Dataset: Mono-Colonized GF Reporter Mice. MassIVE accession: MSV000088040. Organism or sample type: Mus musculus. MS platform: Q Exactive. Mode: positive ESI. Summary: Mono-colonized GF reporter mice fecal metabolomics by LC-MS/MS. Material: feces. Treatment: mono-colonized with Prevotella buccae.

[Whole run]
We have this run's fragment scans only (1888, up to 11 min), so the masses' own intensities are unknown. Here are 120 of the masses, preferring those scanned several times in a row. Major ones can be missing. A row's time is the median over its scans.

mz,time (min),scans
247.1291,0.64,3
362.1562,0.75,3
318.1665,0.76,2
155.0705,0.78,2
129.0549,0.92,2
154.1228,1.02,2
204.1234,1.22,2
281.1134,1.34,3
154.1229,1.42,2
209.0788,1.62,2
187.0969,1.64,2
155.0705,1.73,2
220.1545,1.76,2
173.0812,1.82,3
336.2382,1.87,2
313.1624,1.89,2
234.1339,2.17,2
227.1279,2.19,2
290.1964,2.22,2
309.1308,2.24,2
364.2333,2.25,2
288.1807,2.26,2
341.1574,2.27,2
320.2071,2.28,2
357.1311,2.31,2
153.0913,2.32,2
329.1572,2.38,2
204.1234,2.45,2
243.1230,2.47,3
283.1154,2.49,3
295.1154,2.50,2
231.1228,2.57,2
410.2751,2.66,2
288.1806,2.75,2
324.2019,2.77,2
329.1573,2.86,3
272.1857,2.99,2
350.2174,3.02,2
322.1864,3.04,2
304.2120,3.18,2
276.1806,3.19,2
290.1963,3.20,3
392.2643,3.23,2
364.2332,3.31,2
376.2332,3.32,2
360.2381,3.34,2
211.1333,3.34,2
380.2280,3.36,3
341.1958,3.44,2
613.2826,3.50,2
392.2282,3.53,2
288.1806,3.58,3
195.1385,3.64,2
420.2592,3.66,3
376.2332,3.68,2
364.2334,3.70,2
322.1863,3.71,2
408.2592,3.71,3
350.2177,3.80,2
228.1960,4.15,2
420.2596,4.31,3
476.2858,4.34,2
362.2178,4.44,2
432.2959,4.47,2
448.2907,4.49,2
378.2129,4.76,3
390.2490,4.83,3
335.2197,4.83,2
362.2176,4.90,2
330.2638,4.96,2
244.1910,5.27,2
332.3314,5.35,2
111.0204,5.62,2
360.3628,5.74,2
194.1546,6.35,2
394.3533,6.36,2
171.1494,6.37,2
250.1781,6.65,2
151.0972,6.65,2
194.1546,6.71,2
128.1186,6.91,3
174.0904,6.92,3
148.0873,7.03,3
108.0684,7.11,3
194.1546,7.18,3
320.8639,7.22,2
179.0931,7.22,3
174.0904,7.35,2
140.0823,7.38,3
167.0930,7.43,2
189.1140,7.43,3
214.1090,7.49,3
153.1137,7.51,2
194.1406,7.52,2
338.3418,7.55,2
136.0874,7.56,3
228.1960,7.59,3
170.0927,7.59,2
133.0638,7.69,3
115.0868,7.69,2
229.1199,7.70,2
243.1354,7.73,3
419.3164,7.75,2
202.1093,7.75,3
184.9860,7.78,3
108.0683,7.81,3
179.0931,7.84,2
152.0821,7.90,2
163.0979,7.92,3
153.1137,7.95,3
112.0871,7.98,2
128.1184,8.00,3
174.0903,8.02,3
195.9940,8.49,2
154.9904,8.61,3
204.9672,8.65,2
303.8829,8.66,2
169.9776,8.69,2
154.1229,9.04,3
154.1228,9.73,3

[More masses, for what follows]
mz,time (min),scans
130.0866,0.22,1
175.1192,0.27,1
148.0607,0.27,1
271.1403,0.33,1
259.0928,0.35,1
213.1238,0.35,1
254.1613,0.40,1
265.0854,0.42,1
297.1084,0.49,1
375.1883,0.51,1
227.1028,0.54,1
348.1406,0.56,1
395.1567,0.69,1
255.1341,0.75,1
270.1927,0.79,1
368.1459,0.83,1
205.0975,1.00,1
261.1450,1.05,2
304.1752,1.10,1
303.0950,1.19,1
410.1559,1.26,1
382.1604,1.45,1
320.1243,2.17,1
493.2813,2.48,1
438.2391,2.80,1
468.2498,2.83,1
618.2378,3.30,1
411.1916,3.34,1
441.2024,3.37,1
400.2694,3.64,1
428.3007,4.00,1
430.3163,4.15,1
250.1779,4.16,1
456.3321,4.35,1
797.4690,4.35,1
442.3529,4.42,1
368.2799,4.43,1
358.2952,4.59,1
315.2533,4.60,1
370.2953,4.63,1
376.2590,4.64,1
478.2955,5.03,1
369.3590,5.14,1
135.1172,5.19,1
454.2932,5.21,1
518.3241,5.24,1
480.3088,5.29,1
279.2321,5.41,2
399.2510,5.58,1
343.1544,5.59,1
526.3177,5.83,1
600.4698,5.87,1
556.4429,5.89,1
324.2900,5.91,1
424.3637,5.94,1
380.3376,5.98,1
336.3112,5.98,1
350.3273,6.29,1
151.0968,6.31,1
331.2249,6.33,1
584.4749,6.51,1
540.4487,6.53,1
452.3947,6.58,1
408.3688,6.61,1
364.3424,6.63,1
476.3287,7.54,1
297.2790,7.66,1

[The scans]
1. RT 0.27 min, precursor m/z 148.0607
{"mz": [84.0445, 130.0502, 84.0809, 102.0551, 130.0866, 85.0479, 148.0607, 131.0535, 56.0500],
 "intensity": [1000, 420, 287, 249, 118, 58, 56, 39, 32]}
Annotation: Putatively glutamic acid (C5H9NO4, [M+H]+): NC(CCC(=O)O)C(=O)O. Compound class: Organic acids and derivatives / Carboxylic acids and derivatives.
Peak formulas, by exact mass: 148.0607: C5H10NO4+ precursor; 130.0502: C5H8NO3+ (H2O lost); 102.0551: C4H8NO2+ (CH2O2 lost); 84.0445: C4H6NO+ (CH2O2 + H2O lost); 56.0500: C3H6N+ (C2H4O4 lost)

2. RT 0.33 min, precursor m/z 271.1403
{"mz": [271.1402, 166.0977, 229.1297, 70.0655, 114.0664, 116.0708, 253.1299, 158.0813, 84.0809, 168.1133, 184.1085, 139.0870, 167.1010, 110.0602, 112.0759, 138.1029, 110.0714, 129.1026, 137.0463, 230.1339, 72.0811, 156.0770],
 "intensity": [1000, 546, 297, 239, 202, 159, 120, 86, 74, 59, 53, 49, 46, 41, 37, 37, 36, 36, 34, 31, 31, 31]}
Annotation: Tentatively CC(=O)NC(CCCNc1nc(O)c(C)[nH]1)C(=O)O (C11H18N4O4, [M+H]+). Confidence 0.54. Class: Carboxylic acids and derivatives.
Ranked candidates for C11H18N4O4 [M+H]+: 54% CC(=O)NC(CCCNc1nc(O)c(C)[nH]1)C(=O)O; 46% other
Peak formulas, by exact mass: 271.1402: C11H19N4O4+ precursor; 253.1299: C11H17N4O3+ (H2O lost); 229.1297: C9H17N4O3+ (C2H2O lost); 184.1085: C8H14N3O2+ (C3H5NO2 lost); 168.1133: C8H14N3O+; 166.0977: C8H12N3O+; 158.0813: C7H12NO3+; 156.0770: C6H10N3O2+; 139.0870: C7H11N2O+; 138.1029: C7H12N3+; 137.0463: C5H5N4O+; 129.1026: C6H13N2O+; 116.0708: C5H10NO2+; 114.0664: C4H8N3O+; 112.0759: C6H10NO+; 110.0714: C5H8N3+; 110.0602: C6H8NO+; 84.0809: C5H10N+; 72.0811: C4H10N+; 70.0655: C4H8N+

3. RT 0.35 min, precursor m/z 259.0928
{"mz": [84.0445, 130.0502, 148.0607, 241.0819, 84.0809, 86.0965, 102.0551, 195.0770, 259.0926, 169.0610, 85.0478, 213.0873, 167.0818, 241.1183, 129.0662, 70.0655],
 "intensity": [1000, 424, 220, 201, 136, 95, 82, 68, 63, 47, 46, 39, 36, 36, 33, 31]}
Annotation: [M+H-H2O]+ of C10H16N2O7; a weak lead is Glu-glu, NC(CCC(=O)O)C(=O)NC(CCC(=O)O)C(=O)O or something close to it. Confidence 0.52. Class: Carboxylic acids and derivatives.
Peak formulas, by exact mass: 259.0926: C10H15N2O6+ precursor; 241.0819: C10H13N2O5+ (H2O lost); 195.0770: C9H11N2O3+ (CH2O2 + H2O lost); 169.0610: C7H9N2O3+ (C3H6O3 lost); 148.0607: C5H10NO4+; 130.0502: C5H8NO3+; 102.0551: C4H8NO2+; 86.0965: C5H12N+; 84.0809: C5H10N+; 84.0445: C4H6NO+

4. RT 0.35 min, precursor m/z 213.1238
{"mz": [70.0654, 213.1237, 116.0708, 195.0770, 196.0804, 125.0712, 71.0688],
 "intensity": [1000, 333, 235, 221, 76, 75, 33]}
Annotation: [M+H]+ of C10H16N2O3; probably Pro-Pro, O=C(O)C1CCCN1C(=O)C1CCCN1 or a near isomer. Confidence 0.72. Class: Carboxylic acids and derivatives.
Peak formulas, by exact mass: 213.1237: C10H17N2O3+ precursor; 125.0712: C6H9N2O+ (C4H8O2 lost); 116.0708: C5H10NO2+ (C5H7NO lost); 70.0654: C4H8N+

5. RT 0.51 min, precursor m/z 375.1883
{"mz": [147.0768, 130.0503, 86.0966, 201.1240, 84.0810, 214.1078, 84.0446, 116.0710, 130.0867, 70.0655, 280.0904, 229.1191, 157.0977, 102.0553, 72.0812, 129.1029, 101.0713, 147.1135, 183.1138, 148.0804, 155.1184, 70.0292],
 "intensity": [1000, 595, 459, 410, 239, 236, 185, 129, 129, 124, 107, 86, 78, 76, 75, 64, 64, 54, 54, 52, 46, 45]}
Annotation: [M+H]+ of C15H26N4O7; a weak lead is Leu-Asp-Gln, CC(C)CC(N)C(=O)NC(CC(=O)O)C(=O)NC(CCC(N)=O)C(=O)O or something close to it. Confidence 0.50.
Peak formulas, by exact mass: 229.1191: C10H17N2O4+; 214.1078: C10H16NO4+; 201.1240: C9H17N2O3+; 183.1138: C9H15N2O2+; 157.0977: C7H13N2O2+; 155.1184: C8H15N2O+; 147.1135: C6H15N2O2+; 147.0768: C5H11N2O3+; 130.0867: C6H12NO2+; 130.0503: C5H8NO3+; 129.1029: C6H13N2O+; 116.0710: C5H10NO2+; 102.0553: C4H8NO2+; 101.0713: C4H9N2O+; 86.0966: C5H12N+; 84.0810: C5H10N+; 84.0446: C4H6NO+; 72.0812: C4H10N+; 70.0655: C4H8N+; 70.0292: C3H4NO+

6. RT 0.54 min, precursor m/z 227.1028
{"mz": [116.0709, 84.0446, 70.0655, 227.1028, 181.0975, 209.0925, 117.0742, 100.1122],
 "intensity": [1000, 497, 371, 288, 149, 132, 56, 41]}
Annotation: Putatively PyroGlu-Pro (C10H14N2O4, [M+H]+): O=C1CCC(C(=O)N2CCCC2C(=O)O)N1. Compound class: Organic acids and derivatives / Carboxylic acids and derivatives.
Peak formulas, by exact mass: 227.1028: C10H15N2O4+ precursor; 209.0925: C10H13N2O3+ (H2O lost); 181.0975: C9H13N2O2+ (CH2O2 lost); 116.0709: C5H10NO2+; 84.0446: C4H6NO+ from *C1CCC(=O)N1; 70.0655: C4H8N+ pyrrolinium (proline/pyrrolidine immonium)

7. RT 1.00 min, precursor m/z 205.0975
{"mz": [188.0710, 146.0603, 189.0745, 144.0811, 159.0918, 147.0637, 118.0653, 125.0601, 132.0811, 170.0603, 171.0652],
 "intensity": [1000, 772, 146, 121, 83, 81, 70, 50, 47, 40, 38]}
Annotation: C11H12N2O2, seen as [M+H]+. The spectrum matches Tryptophan, NC(Cc1c[nH]c2ccccc12)C(=O)O (MSI level 2). The isomer O=C(O)CNCc1c[nH]c2ccccc12 fits about as well. Class: Organoheterocyclic compounds / Indoles and derivatives.
Peak formulas, by exact mass: 188.0710: C11H10NO2+ (NH3 lost); 170.0603: C11H8NO+ (H2O + NH3 lost); 159.0918: C10H11N2+ (CH2O2 lost); 146.0603: C9H8NO+ (C2H5NO lost); 144.0811: C10H10N+ (CH3NO2 lost); 132.0811: C9H10N+ (C2H3NO2 lost); 118.0653: C8H8N+ (C3H5NO2 lost)

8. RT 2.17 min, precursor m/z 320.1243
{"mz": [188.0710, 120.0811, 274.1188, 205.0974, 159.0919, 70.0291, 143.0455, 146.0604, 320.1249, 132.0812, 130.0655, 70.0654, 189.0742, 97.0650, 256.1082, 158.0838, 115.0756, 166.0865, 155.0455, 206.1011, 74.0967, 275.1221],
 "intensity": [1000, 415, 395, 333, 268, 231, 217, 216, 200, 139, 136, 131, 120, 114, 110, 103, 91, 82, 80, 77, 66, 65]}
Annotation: [M+H]+ of C15H17N3O5; a weak lead is aspartyltryptophan, NC(CC(=O)O)C(=O)NC(Cc1c[nH]c2ccccc12)C(=O)O or something close to it. Confidence 0.51. Class: Carboxylic acids and derivatives.
Ranked candidates for C15H17N3O5 [M+H]+: 34% aspartyltryptophan, NC(CC(=O)O)C(=O)NC(Cc1c[nH]c2ccccc12)C(=O)O; 3% NC(CC(=O)NC(Cc1c[nH]c2ccccc12)C(=O)O)C(=O)O; 63% other
Peak formulas, by exact mass: 320.1249: C15H18N3O5+ precursor; 274.1188: C14H16N3O3+ (CH2O2 lost); 256.1082: C14H14N3O2+ (CH2O2 + H2O lost); 205.0974: C11H13N2O2+; 188.0710: C11H10NO2+; 166.0865: C9H12NO2+; 159.0919: C10H11N2+; 158.0838: C10H10N2+•; 155.0455: C6H7N2O3+; 146.0604: C9H8NO+; 143.0455: C5H7N2O3+; 132.0812: C9H10N+; 130.0655: C9H8N+; 120.0811: C8H10N+; 115.0756: C6H11O2+; 97.0650: C6H9O+; 74.0967: C4H12N+; 70.0654: C4H8N+; 70.0291: C3H4NO+

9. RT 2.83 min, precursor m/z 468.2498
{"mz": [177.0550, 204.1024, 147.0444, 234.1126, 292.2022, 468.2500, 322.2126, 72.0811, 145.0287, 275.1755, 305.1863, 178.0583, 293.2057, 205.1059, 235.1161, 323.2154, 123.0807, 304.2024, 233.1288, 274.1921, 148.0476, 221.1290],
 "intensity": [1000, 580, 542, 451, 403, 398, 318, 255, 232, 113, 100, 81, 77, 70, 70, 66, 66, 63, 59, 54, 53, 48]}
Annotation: [M+H]+ of C26H33N3O5; a weak lead is COc1cc(C=CC(=O)NCCCCNCCCNC(=O)C=Cc2ccc(O)cc2)ccc1O or something close to it. Confidence 0.52.
Ranked candidates for C26H33N3O5 [M+H]+: 4% COc1cc(C=CC(=O)NCCCCNCCCNC(=O)C=Cc2ccc(O)cc2)ccc1O; 4% COc1cc(C=CC(=O)NCCCN(CCCCN)C(=O)C=Cc2ccc(O)cc2)ccc1O; 3% COc1cc(C=CC(=O)NCCCNCCCCNC(=O)C=Cc2ccc(O)cc2)ccc1O; 3% COc1cc(C=CC(=O)N(CCCCN)CCCNC(=O)C=Cc2ccc(O)cc2)ccc1O; 86% other
Peak formulas, by exact mass: 468.2500: C26H34N3O5+ precursor; 322.2126: C17H28N3O3+; 305.1863: C17H25N2O3+; 304.2024: C17H26N3O2+; 292.2022: C16H26N3O2+; 275.1755: C16H23N2O2+; 274.1921: C16H24N3O+; 234.1126: C13H16NO3+; 233.1288: C13H17N2O2+; 221.1290: C12H17N2O2+; 204.1024: C12H14NO2+; 177.0550: C10H9O3+; 147.0444: C9H7O2+; 145.0287: C9H5O2+; 72.0811: C4H10N+

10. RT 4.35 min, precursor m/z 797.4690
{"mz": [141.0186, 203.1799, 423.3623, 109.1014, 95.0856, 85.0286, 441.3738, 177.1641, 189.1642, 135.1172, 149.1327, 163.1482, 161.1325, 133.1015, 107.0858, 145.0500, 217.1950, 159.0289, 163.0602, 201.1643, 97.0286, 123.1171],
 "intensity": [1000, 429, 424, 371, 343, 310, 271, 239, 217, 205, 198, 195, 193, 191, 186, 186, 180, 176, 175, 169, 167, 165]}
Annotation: [M+H]+ of C42H68O14; a weak lead is Soyasaponin III, CC1(C)CC(O)C2(C)CCC3(C)C(=CCC4C5(C)CCC(OC6OC(C(=O)O)C(O)C(O)C6OC6OC(CO)C(O)C(O)C6O)C(C)(CO)C5CCC43C)C2C1 or something close to it. Confidence 0.52.
Ranked candidates for C42H68O14 [M+H]+: 29% Soyasaponin III, CC1(C)CC(O)C2(C)CCC3(C)C(=CCC4C5(C)CCC(OC6OC(C(=O)O)C(O)C(O)C6OC6OC(CO)C(O)C(O)C6O)C(C)(CO)C5CCC43C)C2C1; 71% other
Peak formulas, by exact mass: 441.3738: C30H49O2+; 423.3623: C30H47O+; 217.1950: C16H25+; 203.1799: C15H23+; 201.1643: C15H21+; 189.1642: C14H21+; 177.1641: C13H21+; 163.1482: C12H19+; 163.0602: C6H11O5+; 161.1325: C12H17+; 159.0289: C6H7O5+; 149.1327: C11H17+; 145.0500: C6H9O4+; 141.0186: C6H5O4+; 135.1172: C10H15+; 133.1015: C10H13+; 123.1171: C9H15+; 109.1014: C8H13+; 107.0858: C8H11+; 97.0286: C5H5O2+; 95.0856: C7H11+; 85.0286: C4H5O2+

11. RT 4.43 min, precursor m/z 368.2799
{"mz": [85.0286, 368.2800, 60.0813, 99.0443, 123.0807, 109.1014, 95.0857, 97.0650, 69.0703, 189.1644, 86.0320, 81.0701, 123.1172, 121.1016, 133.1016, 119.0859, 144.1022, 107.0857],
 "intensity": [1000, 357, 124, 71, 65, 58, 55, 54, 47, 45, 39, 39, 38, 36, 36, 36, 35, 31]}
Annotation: [M+H]+ of CAR 14:2, C21H37NO4 (rule-based lipid annotation).
Peak formulas, by exact mass: 368.2800: C21H38NO4+ precursor; 189.1644: C14H21+; 109.1014: C8H13+; 99.0443: C5H7O2+; 97.0650: C6H9O+; 95.0857: C7H11+; 85.0286: C4H5O2+; 69.0703: C5H9+; 60.0813: C3H10N+

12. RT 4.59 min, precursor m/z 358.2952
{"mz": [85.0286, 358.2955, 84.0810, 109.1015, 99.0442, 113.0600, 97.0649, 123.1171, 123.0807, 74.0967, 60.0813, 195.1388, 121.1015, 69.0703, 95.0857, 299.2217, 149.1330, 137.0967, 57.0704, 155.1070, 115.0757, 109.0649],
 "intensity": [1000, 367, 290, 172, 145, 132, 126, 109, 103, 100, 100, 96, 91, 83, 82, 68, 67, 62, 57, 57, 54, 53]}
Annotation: Lipid: CAR 13:0 (C20H39NO4, [M+H]+).
Peak formulas, by exact mass: 358.2955: C20H40NO4+ precursor; 299.2217: C17H31O4+ (C3H9N lost); 195.1388: C12H19O2+; 155.1070: C9H15O2+; 149.1330: C11H17+; 137.0967: C9H13O+; 123.1171: C9H15+; 115.0757: C6H11O2+; 113.0600: C6H9O2+; 109.1015: C8H13+; 109.0649: C7H9O+; 99.0442: C5H7O2+; 97.0649: C6H9O+; 95.0857: C7H11+; 85.0286: C4H5O2+; 84.0810: C5H10N+; 74.0967: C4H12N+; 69.0703: C5H9+; 60.0813: C3H10N+; 57.0704: C4H9+

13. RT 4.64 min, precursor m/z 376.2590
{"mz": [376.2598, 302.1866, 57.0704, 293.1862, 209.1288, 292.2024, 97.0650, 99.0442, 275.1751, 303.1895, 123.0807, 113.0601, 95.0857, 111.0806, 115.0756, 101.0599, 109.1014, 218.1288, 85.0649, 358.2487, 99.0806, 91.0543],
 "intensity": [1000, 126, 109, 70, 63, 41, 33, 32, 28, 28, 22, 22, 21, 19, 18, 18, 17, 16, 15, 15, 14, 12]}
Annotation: Tentatively CC(C)(C)C(=O)Nc1cc(NC(=O)C(C)(C)C)cc(NC(=O)C(C)(C)C)c1 (C21H33N3O3, [M+H]+). Confidence 0.57.
Ranked candidates for C21H33N3O3 [M+H]+: 57% CC(C)(C)C(=O)Nc1cc(NC(=O)C(C)(C)C)cc(NC(=O)C(C)(C)C)c1; 4% CC(C)(C)C(=O)Nc1cccc(NC(=O)C(C)(C)C)c1NC(=O)C(C)(C)C; 39% other
Peak formulas, by exact mass: 376.2598: C21H34N3O3+ precursor; 358.2487: C21H32N3O2+ (H2O lost); 302.1866: C17H24N3O2+ (C4H10O lost); 293.1862: C16H25N2O3+ (C5H9N lost); 292.2024: C16H26N3O2+ (C5H8O lost); 275.1751: C16H23N2O2+; 218.1288: C12H16N3O+; 209.1288: C11H17N2O2+; 115.0756: C6H11O2+; 113.0601: C6H9O2+; 111.0806: C7H11O+; 109.1014: C8H13+; 101.0599: C5H9O2+; 99.0806: C6H11O+; 99.0442: C5H7O2+; 97.0650: C6H9O+; 95.0857: C7H11+; 91.0543: C7H7+; 85.0649: C5H9O+; 57.0704: C4H9+

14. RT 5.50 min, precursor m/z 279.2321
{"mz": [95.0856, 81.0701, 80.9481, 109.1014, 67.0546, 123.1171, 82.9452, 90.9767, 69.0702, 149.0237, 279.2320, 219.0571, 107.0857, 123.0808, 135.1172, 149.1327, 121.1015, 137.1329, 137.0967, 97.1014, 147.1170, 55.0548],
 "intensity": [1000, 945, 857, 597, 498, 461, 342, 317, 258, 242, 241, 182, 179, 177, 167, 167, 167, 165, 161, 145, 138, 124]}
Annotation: Tentatively the lipid FA 18:2;O (C18H32O3, [M+H-H2O]+). Confidence 0.54.
Peak formulas, by exact mass: 279.2320: C18H31O2+ precursor; 149.1327: C11H17+; 147.1170: C11H15+; 137.1329: C10H17+; 137.0967: C9H13O+; 135.1172: C10H15+; 123.1171: C9H15+; 109.1014: C8H13+; 107.0857: C8H11+; 97.1014: C7H13+; 95.0856: C7H11+; 81.0701: C6H9+; 69.0702: C5H9+; 67.0546: C5H7+; 55.0548: C4H7+

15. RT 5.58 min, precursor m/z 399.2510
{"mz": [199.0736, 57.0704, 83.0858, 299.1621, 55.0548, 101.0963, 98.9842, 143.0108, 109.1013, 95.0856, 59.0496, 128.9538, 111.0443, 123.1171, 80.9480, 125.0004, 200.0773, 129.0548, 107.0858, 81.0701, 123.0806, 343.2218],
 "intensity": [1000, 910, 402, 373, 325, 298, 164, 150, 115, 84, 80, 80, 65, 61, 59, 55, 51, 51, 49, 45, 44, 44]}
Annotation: Tri(butoxyethyl)phosphate, CCCCOCCOP(=O)(OCCOCCCC)OCCOCCCC; C18H39O7P, [M+H]+. No standard was run. Confidence 0.93. Class: Organic phosphoric acids and derivatives.
Ranked candidates for C18H39O7P [M+H]+: 93% Tri(butoxyethyl)phosphate, CCCCOCCOP(=O)(OCCOCCCC)OCCOCCCC; 7% other
Peak formulas, by exact mass: 299.1621: C12H28O6P+ from *OP(=O)(OCCOCCCC)OCCOCCCC; 199.0736: C6H16O5P+; 143.0108: C2H8O5P+; 129.0548: C6H9O3+; 125.0004: C2H6O4P+; 123.1171: C9H15+; 111.0443: C6H7O2+; 109.1013: C8H13+; 107.0858: C8H11+; 101.0963: C6H13O+ from *CCOCCCC; 98.9842: H4O4P+; 95.0856: C7H11+; 83.0858: C6H11+; 81.0701: C6H9+; 59.0496: C3H7O+; 57.0704: C4H9+ from *CCCC; 55.0548: C4H7+

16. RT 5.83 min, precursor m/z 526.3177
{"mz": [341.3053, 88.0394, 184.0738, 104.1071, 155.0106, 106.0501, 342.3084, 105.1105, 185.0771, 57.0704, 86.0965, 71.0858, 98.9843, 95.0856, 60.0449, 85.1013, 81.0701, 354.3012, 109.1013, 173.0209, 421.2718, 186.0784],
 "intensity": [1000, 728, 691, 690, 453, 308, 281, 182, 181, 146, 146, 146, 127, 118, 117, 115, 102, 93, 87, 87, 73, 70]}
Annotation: Tentatively the lipid LPS 18:0 (C24H48NO9P, [M+H]+). Confidence 0.92.
Peak formulas, by exact mass: 421.2718: C21H42O6P+; 354.3012: C21H40NO3+; 341.3053: C21H41O3+; 184.0738: C5H15NO4P+; 173.0209: C3H10O6P+; 155.0106: C3H8O5P+; 109.1013: C8H13+; 106.0501: C3H8NO3+; 104.1071: C5H14NO+; 98.9843: H4O4P+; 95.0856: C7H11+; 88.0394: C3H6NO2+; 86.0965: C5H12N+; 85.1013: C6H13+; 81.0701: C6H9+; 71.0858: C5H11+; 60.0449: C2H6NO+; 57.0704: C4H9+

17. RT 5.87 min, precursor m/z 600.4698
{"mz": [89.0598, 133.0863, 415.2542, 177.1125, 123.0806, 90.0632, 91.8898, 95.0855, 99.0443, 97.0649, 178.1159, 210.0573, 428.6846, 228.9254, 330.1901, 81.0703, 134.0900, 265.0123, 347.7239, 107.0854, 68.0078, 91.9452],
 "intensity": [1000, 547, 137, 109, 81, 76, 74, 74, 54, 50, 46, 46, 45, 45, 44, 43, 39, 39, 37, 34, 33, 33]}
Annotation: [M+NH4]+ of C30H62O10; probably Polidocanol, CCCCCCCCCCCCOCCOCCOCCOCCOCCOCCOCCOCCOCCO or a near isomer. Confidence 0.82. Class: Organooxygen compounds.
Peak formulas, by exact mass: 415.2542: C18H39O10+; 177.1125: C8H17O4+; 133.0863: C6H13O3+; 99.0443: C5H7O2+; 97.0649: C6H9O+; 95.0855: C7H11+; 89.0598: C4H9O2+; 81.0703: C6H9+

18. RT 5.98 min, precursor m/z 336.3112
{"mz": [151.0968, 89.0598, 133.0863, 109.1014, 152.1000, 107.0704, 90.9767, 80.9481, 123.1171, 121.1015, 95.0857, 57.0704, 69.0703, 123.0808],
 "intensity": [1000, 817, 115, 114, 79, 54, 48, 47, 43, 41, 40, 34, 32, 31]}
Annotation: [M+NH4]+ of C18H38O4; a weak lead is Triethylene Glycol Monododecyl Ether, CCCCCCCCCCCCOCCOCCOCCO or something close to it. Confidence 0.51. Class: Organooxygen compounds.
Peak formulas, by exact mass: 151.0968: C6H15O4+; 123.1171: C9H15+; 109.1014: C8H13+; 107.0704: C4H11O3+; 95.0857: C7H11+

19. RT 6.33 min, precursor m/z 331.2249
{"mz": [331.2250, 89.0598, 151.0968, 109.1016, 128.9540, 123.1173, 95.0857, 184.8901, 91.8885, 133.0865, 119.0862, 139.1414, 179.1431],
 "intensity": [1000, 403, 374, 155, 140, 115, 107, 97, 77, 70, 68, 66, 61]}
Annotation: Tentatively the lipid FA 18:3;O methyl ester (C19H32O3, [M+Na]+). Another ion of the same compound would help confirm this. Confidence 0.64.
Peak formulas, by exact mass: 331.2250: C19H32NaO3+ precursor; 179.1431: C12H19O+; 123.1173: C9H15+; 119.0862: C9H11+; 109.1016: C8H13+; 95.0857: C7H11+

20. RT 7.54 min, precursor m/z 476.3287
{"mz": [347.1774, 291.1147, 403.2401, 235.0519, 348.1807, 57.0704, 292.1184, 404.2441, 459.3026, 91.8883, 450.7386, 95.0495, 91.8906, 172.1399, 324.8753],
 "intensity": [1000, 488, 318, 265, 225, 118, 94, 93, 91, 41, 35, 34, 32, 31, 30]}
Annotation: Tentatively bis(2,4-ditert-butylphenyl) hydrogen phosphite, CC(C)(C)c1ccc(OP(O)Oc2ccc(C(C)(C)C)cc2C(C)(C)C)c(C(C)(C)C)c1 (C28H43O3P, [M+NH4]+). Confidence 0.57. Class: Benzene and substituted derivatives.
Ranked candidates for C28H43O3P [M+NH4]+: 57% bis(2,4-ditert-butylphenyl) hydrogen phosphite, CC(C)(C)c1ccc(OP(O)Oc2ccc(C(C)(C)C)cc2C(C)(C)C)c(C(C)(C)C)c1; 43% other
Peak formulas, by exact mass: 459.3026: C28H44O3P+ (NH3 lost); 403.2401: C24H36O3P+ (C4H11N lost); 347.1774: C20H28O3P+; 291.1147: C16H20O3P+; 235.0519: C12H12O3P+; 57.0704: C4H9+

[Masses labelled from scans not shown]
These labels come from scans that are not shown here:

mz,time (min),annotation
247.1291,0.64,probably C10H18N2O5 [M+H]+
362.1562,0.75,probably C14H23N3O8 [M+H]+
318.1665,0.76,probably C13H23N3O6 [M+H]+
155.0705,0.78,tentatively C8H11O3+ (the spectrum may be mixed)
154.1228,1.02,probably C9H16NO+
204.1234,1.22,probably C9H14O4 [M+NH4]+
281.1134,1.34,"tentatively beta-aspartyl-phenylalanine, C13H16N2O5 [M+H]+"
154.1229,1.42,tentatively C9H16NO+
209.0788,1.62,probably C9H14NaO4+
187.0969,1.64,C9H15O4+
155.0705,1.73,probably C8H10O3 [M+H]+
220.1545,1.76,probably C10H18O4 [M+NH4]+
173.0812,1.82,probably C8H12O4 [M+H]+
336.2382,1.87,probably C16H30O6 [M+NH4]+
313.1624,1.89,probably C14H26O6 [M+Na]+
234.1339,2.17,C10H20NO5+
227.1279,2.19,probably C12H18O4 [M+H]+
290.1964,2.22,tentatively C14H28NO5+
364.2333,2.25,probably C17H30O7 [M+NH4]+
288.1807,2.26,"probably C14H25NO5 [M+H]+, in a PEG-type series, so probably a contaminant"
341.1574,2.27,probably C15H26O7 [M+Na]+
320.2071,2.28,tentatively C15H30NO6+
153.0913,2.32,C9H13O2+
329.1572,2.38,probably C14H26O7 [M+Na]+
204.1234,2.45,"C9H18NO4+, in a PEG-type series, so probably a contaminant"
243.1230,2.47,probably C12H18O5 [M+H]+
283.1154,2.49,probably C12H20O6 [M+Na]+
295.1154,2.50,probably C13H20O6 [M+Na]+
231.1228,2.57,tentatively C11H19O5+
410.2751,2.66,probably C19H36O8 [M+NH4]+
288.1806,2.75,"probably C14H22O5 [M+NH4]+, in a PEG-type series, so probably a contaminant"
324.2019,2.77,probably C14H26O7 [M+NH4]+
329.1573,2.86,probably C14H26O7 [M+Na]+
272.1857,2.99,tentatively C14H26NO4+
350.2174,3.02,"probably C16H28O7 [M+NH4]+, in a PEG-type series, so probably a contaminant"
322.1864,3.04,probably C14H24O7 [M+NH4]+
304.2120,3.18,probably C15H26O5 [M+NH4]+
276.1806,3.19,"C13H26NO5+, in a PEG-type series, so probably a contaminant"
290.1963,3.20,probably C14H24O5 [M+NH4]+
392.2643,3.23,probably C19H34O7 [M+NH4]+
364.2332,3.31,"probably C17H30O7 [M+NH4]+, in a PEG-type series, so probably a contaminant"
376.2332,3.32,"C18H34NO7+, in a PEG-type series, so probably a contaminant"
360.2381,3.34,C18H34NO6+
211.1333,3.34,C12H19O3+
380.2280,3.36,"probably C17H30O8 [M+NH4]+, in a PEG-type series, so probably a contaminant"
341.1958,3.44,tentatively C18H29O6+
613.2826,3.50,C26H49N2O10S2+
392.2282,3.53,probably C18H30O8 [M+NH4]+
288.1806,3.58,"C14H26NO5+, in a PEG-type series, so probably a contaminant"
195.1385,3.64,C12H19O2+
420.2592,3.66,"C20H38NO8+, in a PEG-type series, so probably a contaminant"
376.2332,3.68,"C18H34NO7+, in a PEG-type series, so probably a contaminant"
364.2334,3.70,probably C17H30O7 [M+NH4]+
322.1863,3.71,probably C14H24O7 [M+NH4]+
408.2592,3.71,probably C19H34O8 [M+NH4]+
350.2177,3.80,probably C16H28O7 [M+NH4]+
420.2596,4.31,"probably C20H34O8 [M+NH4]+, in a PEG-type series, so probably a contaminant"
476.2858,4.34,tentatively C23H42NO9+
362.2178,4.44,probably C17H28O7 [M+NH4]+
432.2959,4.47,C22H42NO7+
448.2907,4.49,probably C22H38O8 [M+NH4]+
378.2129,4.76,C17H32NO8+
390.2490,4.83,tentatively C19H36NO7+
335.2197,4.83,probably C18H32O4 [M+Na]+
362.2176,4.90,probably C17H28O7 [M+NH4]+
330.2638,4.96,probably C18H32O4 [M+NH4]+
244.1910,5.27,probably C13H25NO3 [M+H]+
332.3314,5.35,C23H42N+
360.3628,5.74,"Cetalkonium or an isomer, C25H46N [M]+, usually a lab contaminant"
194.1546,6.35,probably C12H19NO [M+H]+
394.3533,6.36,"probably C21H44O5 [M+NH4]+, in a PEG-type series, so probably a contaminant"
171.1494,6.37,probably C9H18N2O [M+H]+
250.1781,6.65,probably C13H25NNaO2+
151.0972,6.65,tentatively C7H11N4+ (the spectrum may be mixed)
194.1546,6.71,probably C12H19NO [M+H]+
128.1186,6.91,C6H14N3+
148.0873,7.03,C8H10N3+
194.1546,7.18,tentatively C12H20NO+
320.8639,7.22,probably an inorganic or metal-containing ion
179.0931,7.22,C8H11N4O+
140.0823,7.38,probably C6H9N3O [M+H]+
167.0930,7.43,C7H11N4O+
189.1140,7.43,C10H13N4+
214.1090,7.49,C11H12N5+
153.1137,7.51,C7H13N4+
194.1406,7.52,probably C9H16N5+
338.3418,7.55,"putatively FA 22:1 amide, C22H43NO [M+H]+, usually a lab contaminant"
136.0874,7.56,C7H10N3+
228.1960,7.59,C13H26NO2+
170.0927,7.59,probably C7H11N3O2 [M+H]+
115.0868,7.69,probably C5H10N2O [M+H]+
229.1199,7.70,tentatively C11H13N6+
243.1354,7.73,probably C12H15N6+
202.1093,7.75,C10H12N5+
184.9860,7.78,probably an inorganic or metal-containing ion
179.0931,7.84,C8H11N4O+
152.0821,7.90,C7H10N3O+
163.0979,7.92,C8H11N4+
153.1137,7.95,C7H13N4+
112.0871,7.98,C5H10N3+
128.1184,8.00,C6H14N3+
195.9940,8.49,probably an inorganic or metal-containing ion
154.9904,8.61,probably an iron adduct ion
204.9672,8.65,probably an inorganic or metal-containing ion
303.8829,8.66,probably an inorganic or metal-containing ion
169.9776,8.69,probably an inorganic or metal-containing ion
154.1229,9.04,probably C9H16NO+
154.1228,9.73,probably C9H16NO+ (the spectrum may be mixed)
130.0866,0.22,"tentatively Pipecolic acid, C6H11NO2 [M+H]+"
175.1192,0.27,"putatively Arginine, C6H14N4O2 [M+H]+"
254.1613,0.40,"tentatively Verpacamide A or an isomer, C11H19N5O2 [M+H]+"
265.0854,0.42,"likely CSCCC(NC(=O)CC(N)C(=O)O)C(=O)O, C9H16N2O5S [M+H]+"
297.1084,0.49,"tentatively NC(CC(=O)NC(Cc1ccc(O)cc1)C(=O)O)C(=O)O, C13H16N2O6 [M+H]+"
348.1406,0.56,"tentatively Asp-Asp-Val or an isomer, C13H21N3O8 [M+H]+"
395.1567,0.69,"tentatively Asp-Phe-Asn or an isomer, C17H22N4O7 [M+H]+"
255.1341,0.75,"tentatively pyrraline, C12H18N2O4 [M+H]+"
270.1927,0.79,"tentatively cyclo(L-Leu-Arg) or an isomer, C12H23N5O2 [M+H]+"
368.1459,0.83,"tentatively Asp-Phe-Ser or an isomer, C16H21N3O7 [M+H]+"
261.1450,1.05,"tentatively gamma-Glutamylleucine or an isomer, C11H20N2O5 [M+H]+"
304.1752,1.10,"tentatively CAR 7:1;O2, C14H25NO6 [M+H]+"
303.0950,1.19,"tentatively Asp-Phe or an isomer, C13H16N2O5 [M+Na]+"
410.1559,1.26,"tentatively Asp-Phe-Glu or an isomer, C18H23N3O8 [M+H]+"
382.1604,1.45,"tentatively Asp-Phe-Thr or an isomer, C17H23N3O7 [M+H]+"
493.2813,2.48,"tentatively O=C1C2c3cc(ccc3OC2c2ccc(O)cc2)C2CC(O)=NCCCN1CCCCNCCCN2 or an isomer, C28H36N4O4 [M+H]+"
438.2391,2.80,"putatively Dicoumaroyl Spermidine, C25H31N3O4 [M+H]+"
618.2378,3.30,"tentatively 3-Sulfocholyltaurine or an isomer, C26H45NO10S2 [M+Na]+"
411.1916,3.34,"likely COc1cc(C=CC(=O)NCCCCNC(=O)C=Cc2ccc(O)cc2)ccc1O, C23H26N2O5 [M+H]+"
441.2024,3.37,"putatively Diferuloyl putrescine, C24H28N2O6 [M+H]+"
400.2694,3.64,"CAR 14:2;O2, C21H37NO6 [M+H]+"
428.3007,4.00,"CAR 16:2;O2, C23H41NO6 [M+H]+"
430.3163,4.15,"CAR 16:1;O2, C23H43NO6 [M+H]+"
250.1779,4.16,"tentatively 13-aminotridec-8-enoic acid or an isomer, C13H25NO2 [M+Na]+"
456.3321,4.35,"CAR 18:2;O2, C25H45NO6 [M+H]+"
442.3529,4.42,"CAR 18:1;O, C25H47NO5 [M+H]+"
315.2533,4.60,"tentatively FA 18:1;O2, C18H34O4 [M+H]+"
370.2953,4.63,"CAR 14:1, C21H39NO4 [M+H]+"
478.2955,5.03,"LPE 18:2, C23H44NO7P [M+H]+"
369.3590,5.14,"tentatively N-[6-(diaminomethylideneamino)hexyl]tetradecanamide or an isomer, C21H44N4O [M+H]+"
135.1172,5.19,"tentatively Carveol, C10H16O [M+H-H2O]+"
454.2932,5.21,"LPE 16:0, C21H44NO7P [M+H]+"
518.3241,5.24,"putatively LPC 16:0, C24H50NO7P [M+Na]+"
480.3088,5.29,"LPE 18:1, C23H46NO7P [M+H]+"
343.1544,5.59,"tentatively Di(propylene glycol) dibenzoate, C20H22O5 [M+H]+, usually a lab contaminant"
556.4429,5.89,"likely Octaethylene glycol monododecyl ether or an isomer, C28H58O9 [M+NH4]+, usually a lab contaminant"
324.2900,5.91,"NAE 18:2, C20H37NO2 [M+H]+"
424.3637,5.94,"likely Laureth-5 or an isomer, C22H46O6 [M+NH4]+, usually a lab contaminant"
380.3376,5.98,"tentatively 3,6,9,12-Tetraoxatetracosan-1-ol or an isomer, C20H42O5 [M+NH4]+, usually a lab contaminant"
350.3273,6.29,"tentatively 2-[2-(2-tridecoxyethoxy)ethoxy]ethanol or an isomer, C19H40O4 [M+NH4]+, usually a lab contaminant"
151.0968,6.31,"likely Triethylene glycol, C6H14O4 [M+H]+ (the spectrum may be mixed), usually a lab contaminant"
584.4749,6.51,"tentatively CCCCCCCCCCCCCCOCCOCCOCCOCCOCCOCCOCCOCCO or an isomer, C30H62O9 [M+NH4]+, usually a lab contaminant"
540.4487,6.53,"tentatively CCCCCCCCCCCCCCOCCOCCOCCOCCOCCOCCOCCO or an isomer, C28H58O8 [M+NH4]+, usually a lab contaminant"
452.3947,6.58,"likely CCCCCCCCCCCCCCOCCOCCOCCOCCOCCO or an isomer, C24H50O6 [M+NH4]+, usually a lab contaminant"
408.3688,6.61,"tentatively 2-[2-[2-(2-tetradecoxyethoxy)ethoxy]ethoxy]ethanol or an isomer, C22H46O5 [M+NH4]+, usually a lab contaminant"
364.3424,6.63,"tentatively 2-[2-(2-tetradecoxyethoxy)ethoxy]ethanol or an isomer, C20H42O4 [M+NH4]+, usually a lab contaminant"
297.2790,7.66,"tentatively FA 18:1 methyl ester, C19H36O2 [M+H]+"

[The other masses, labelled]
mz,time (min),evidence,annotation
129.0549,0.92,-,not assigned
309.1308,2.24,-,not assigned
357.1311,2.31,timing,probably [M+K]+ of the molecule that gives 341.1574 (C15H26O7)
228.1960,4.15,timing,probably [M+H]+ of the molecule that gives 250.1779 (tentatively 13-aminotridec-8-enoic acid or an isomer)
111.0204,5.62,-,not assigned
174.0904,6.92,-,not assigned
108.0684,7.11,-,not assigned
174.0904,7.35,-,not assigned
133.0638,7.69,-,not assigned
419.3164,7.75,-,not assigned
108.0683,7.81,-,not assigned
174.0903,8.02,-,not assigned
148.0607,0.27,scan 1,"putatively glutamic acid, C5H9NO4 [M+H]+"
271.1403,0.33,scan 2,"tentatively CC(=O)NC(CCCNc1nc(O)c(C)[nH]1)C(=O)O, C11H18N4O4 [M+H]+"
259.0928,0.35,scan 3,"tentatively Glu-glu or an isomer, C10H16N2O7 [M+H-H2O]+"
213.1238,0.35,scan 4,"likely Pro-Pro or an isomer, C10H16N2O3 [M+H]+"
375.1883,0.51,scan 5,"tentatively Leu-Asp-Gln or an isomer, C15H26N4O7 [M+H]+"
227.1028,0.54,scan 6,"putatively PyroGlu-Pro, C10H14N2O4 [M+H]+"
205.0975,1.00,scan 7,"putatively Tryptophan or an isomer, C11H12N2O2 [M+H]+"
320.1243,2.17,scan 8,"tentatively aspartyltryptophan or an isomer, C15H17N3O5 [M+H]+"
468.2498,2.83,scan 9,"tentatively COc1cc(C=CC(=O)NCCCCNCCCNC(=O)C=Cc2ccc(O)cc2)ccc1O or an isomer, C26H33N3O5 [M+H]+"
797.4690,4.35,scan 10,"tentatively Soyasaponin III or an isomer, C42H68O14 [M+H]+"
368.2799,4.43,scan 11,"CAR 14:2, C21H37NO4 [M+H]+"
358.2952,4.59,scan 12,"CAR 13:0, C20H39NO4 [M+H]+"
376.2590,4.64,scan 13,"tentatively CC(C)(C)C(=O)Nc1cc(NC(=O)C(C)(C)C)cc(NC(=O)C(C)(C)C)c1, C21H33N3O3 [M+H]+, usually a lab contaminant"
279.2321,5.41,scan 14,"tentatively FA 18:2;O, C18H32O3 [M+H-H2O]+"
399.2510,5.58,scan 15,"Tri(butoxyethyl)phosphate, C18H39O7P [M+H]+, usually a lab contaminant"
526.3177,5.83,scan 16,"tentatively LPS 18:0, C24H48NO9P [M+H]+"
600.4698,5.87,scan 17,"likely Polidocanol or an isomer, C30H62O10 [M+NH4]+, usually a lab contaminant"
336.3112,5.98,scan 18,"tentatively Triethylene Glycol Monododecyl Ether or an isomer, C18H38O4 [M+NH4]+, usually a lab contaminant"
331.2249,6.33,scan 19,"tentatively FA 18:3;O methyl ester, C19H32O3 [M+Na]+"
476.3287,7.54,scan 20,"tentatively bis(2,4-ditert-butylphenyl) hydrogen phosphite, C28H43O3P [M+NH4]+, usually a lab contaminant"

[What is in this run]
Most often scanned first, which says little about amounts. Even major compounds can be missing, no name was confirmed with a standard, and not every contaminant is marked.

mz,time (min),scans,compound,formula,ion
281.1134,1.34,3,tentatively beta-aspartyl-phenylalanine,C13H16N2O5,[M+H]+
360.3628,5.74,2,"Cetalkonium or an isomer, usually a lab contaminant",C25H46N,[M]+
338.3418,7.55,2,"putatively FA 22:1 amide, usually a lab contaminant",C22H43NO,[M+H]+
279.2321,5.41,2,tentatively FA 18:2;O,C18H32O3,[M+H-H2O]+
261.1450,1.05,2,tentatively gamma-Glutamylleucine or an isomer,C11H20N2O5,[M+H]+
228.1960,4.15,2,tentatively 13-aminotridec-8-enoic acid or an isomer,C13H25NO2,probably [M+H]+
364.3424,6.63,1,"tentatively 2-[2-(2-tetradecoxyethoxy)ethoxy]ethanol or an isomer, usually a lab contaminant",C20H42O4,[M+NH4]+
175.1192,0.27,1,putatively Arginine,C6H14N4O2,[M+H]+
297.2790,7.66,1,tentatively FA 18:1 methyl ester,C19H36O2,[M+H]+
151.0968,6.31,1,"likely Triethylene glycol (the spectrum may be mixed), usually a lab contaminant",C6H14O4,[M+H]+
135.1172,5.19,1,tentatively Carveol,C10H16O,[M+H-H2O]+
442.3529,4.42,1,CAR 18:1;O,C25H47NO5,[M+H]+
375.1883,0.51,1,tentatively Leu-Asp-Gln or an isomer,C15H26N4O7,[M+H]+
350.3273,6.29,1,"tentatively 2-[2-(2-tridecoxyethoxy)ethoxy]ethanol or an isomer, usually a lab contaminant",C19H40O4,[M+NH4]+
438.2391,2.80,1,putatively Dicoumaroyl Spermidine,C25H31N3O4,[M+H]+
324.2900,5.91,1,NAE 18:2,C20H37NO2,[M+H]+
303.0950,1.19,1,tentatively Asp-Phe or an isomer,C13H16N2O5,[M+Na]+
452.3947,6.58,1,"likely CCCCCCCCCCCCCCOCCOCCOCCOCCOCCO or an isomer, usually a lab contaminant",C24H50O6,[M+NH4]+
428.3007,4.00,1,CAR 16:2;O2,C23H41NO6,[M+H]+
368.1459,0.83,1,tentatively Asp-Phe-Ser or an isomer,C16H21N3O7,[M+H]+
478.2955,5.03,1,LPE 18:2,C23H44NO7P,[M+H]+
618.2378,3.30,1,tentatively 3-Sulfocholyltaurine or an isomer,C26H45NO10S2,[M+Na]+
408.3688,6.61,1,"tentatively 2-[2-[2-(2-tetradecoxyethoxy)ethoxy]ethoxy]ethanol or an isomer, usually a lab contaminant",C22H46O5,[M+NH4]+
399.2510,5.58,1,"Tri(butoxyethyl)phosphate, usually a lab contaminant",C18H39O7P,[M+H]+
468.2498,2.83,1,tentatively COc1cc(C=CC(=O)NCCCCNCCCNC(=O)C=Cc2ccc(O)cc2)ccc1O or an isomer,C26H33N3O5,[M+H]+
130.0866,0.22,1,tentatively Pipecolic acid,C6H11NO2,[M+H]+
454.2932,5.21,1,LPE 16:0,C21H44NO7P,[M+H]+
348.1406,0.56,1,tentatively Asp-Asp-Val or an isomer,C13H21N3O8,[M+H]+
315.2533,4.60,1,tentatively FA 18:1;O2,C18H34O4,[M+H]+
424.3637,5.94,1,"likely Laureth-5 or an isomer, usually a lab contaminant",C22H46O6,[M+NH4]+
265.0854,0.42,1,likely CSCCC(NC(=O)CC(N)C(=O)O)C(=O)O,C9H16N2O5S,[M+H]+
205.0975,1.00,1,putatively Tryptophan or an isomer,C11H12N2O2,[M+H]+
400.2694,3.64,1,CAR 14:2;O2,C21H37NO6,[M+H]+
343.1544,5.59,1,"tentatively Di(propylene glycol) dibenzoate, usually a lab contaminant",C20H22O5,[M+H]+
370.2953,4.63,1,CAR 14:1,C21H39NO4,[M+H]+
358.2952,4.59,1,CAR 13:0,C20H39NO4,[M+H]+
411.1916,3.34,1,likely COc1cc(C=CC(=O)NCCCCNC(=O)C=Cc2ccc(O)cc2)ccc1O,C23H26N2O5,[M+H]+
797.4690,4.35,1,tentatively Soyasaponin III or an isomer,C42H68O14,[M+H]+
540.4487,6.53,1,"tentatively CCCCCCCCCCCCCCOCCOCCOCCOCCOCCOCCOCCO or an isomer, usually a lab contaminant",C28H58O8,[M+NH4]+
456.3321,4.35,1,CAR 18:2;O2,C25H45NO6,[M+H]+
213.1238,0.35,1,likely Pro-Pro or an isomer,C10H16N2O3,[M+H]+
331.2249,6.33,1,tentatively FA 18:3;O methyl ester,C19H32O3,[M+Na]+
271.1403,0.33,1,tentatively CC(=O)NC(CCCNc1nc(O)c(C)[nH]1)C(=O)O,C11H18N4O4,[M+H]+
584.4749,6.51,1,"tentatively CCCCCCCCCCCCCCOCCOCCOCCOCCOCCOCCOCCOCCO or an isomer, usually a lab contaminant",C30H62O9,[M+NH4]+
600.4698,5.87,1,"likely Polidocanol or an isomer, usually a lab contaminant",C30H62O10,[M+NH4]+
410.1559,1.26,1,tentatively Asp-Phe-Glu or an isomer,C18H23N3O8,[M+H]+
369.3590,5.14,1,tentatively N-[6-(diaminomethylideneamino)hexyl]tetradecanamide or an isomer,C21H44N4O,[M+H]+
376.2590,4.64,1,"tentatively CC(C)(C)C(=O)Nc1cc(NC(=O)C(C)(C)C)cc(NC(=O)C(C)(C)C)c1, usually a lab contaminant",C21H33N3O3,[M+H]+
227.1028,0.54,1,putatively PyroGlu-Pro,C10H14N2O4,[M+H]+
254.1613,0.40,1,tentatively Verpacamide A or an isomer,C11H19N5O2,[M+H]+
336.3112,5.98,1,"tentatively Triethylene Glycol Monododecyl Ether or an isomer, usually a lab contaminant",C18H38O4,[M+NH4]+
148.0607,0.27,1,putatively glutamic acid,C5H9NO4,[M+H]+
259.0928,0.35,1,tentatively Glu-glu or an isomer,C10H16N2O7,[M+H-H2O]+
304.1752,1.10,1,tentatively CAR 7:1;O2,C14H25NO6,[M+H]+
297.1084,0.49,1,tentatively NC(CC(=O)NC(Cc1ccc(O)cc1)C(=O)O)C(=O)O,C13H16N2O6,[M+H]+
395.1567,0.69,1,tentatively Asp-Phe-Asn or an isomer,C17H22N4O7,[M+H]+
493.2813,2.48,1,tentatively O=C1C2c3cc(ccc3OC2c2ccc(O)cc2)C2CC(O)=NCCCN1CCCCNCCCN2 or an isomer,C28H36N4O4,[M+H]+
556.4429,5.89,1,"likely Octaethylene glycol monododecyl ether or an isomer, usually a lab contaminant",C28H58O9,[M+NH4]+
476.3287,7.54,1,"tentatively bis(2,4-ditert-butylphenyl) hydrogen phosphite, usually a lab contaminant",C28H43O3P,[M+NH4]+
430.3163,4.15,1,CAR 16:1;O2,C23H43NO6,[M+H]+
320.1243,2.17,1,tentatively aspartyltryptophan or an isomer,C15H17N3O5,[M+H]+
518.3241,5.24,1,putatively LPC 16:0,C24H50NO7P,[M+Na]+
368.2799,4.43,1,CAR 14:2,C21H37NO4,[M+H]+
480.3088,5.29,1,LPE 18:1,C23H46NO7P,[M+H]+
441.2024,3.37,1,putatively Diferuloyl putrescine,C24H28N2O6,[M+H]+
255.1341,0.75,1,tentatively pyrraline,C12H18N2O4,[M+H]+
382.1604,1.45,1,tentatively Asp-Phe-Thr or an isomer,C17H23N3O7,[M+H]+
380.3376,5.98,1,"tentatively 3,6,9,12-Tetraoxatetracosan-1-ol or an isomer, usually a lab contaminant",C20H42O5,[M+NH4]+
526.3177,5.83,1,tentatively LPS 18:0,C24H48NO9P,[M+H]+
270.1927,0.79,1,tentatively cyclo(L-Leu-Arg) or an isomer,C12H23N5O2,[M+H]+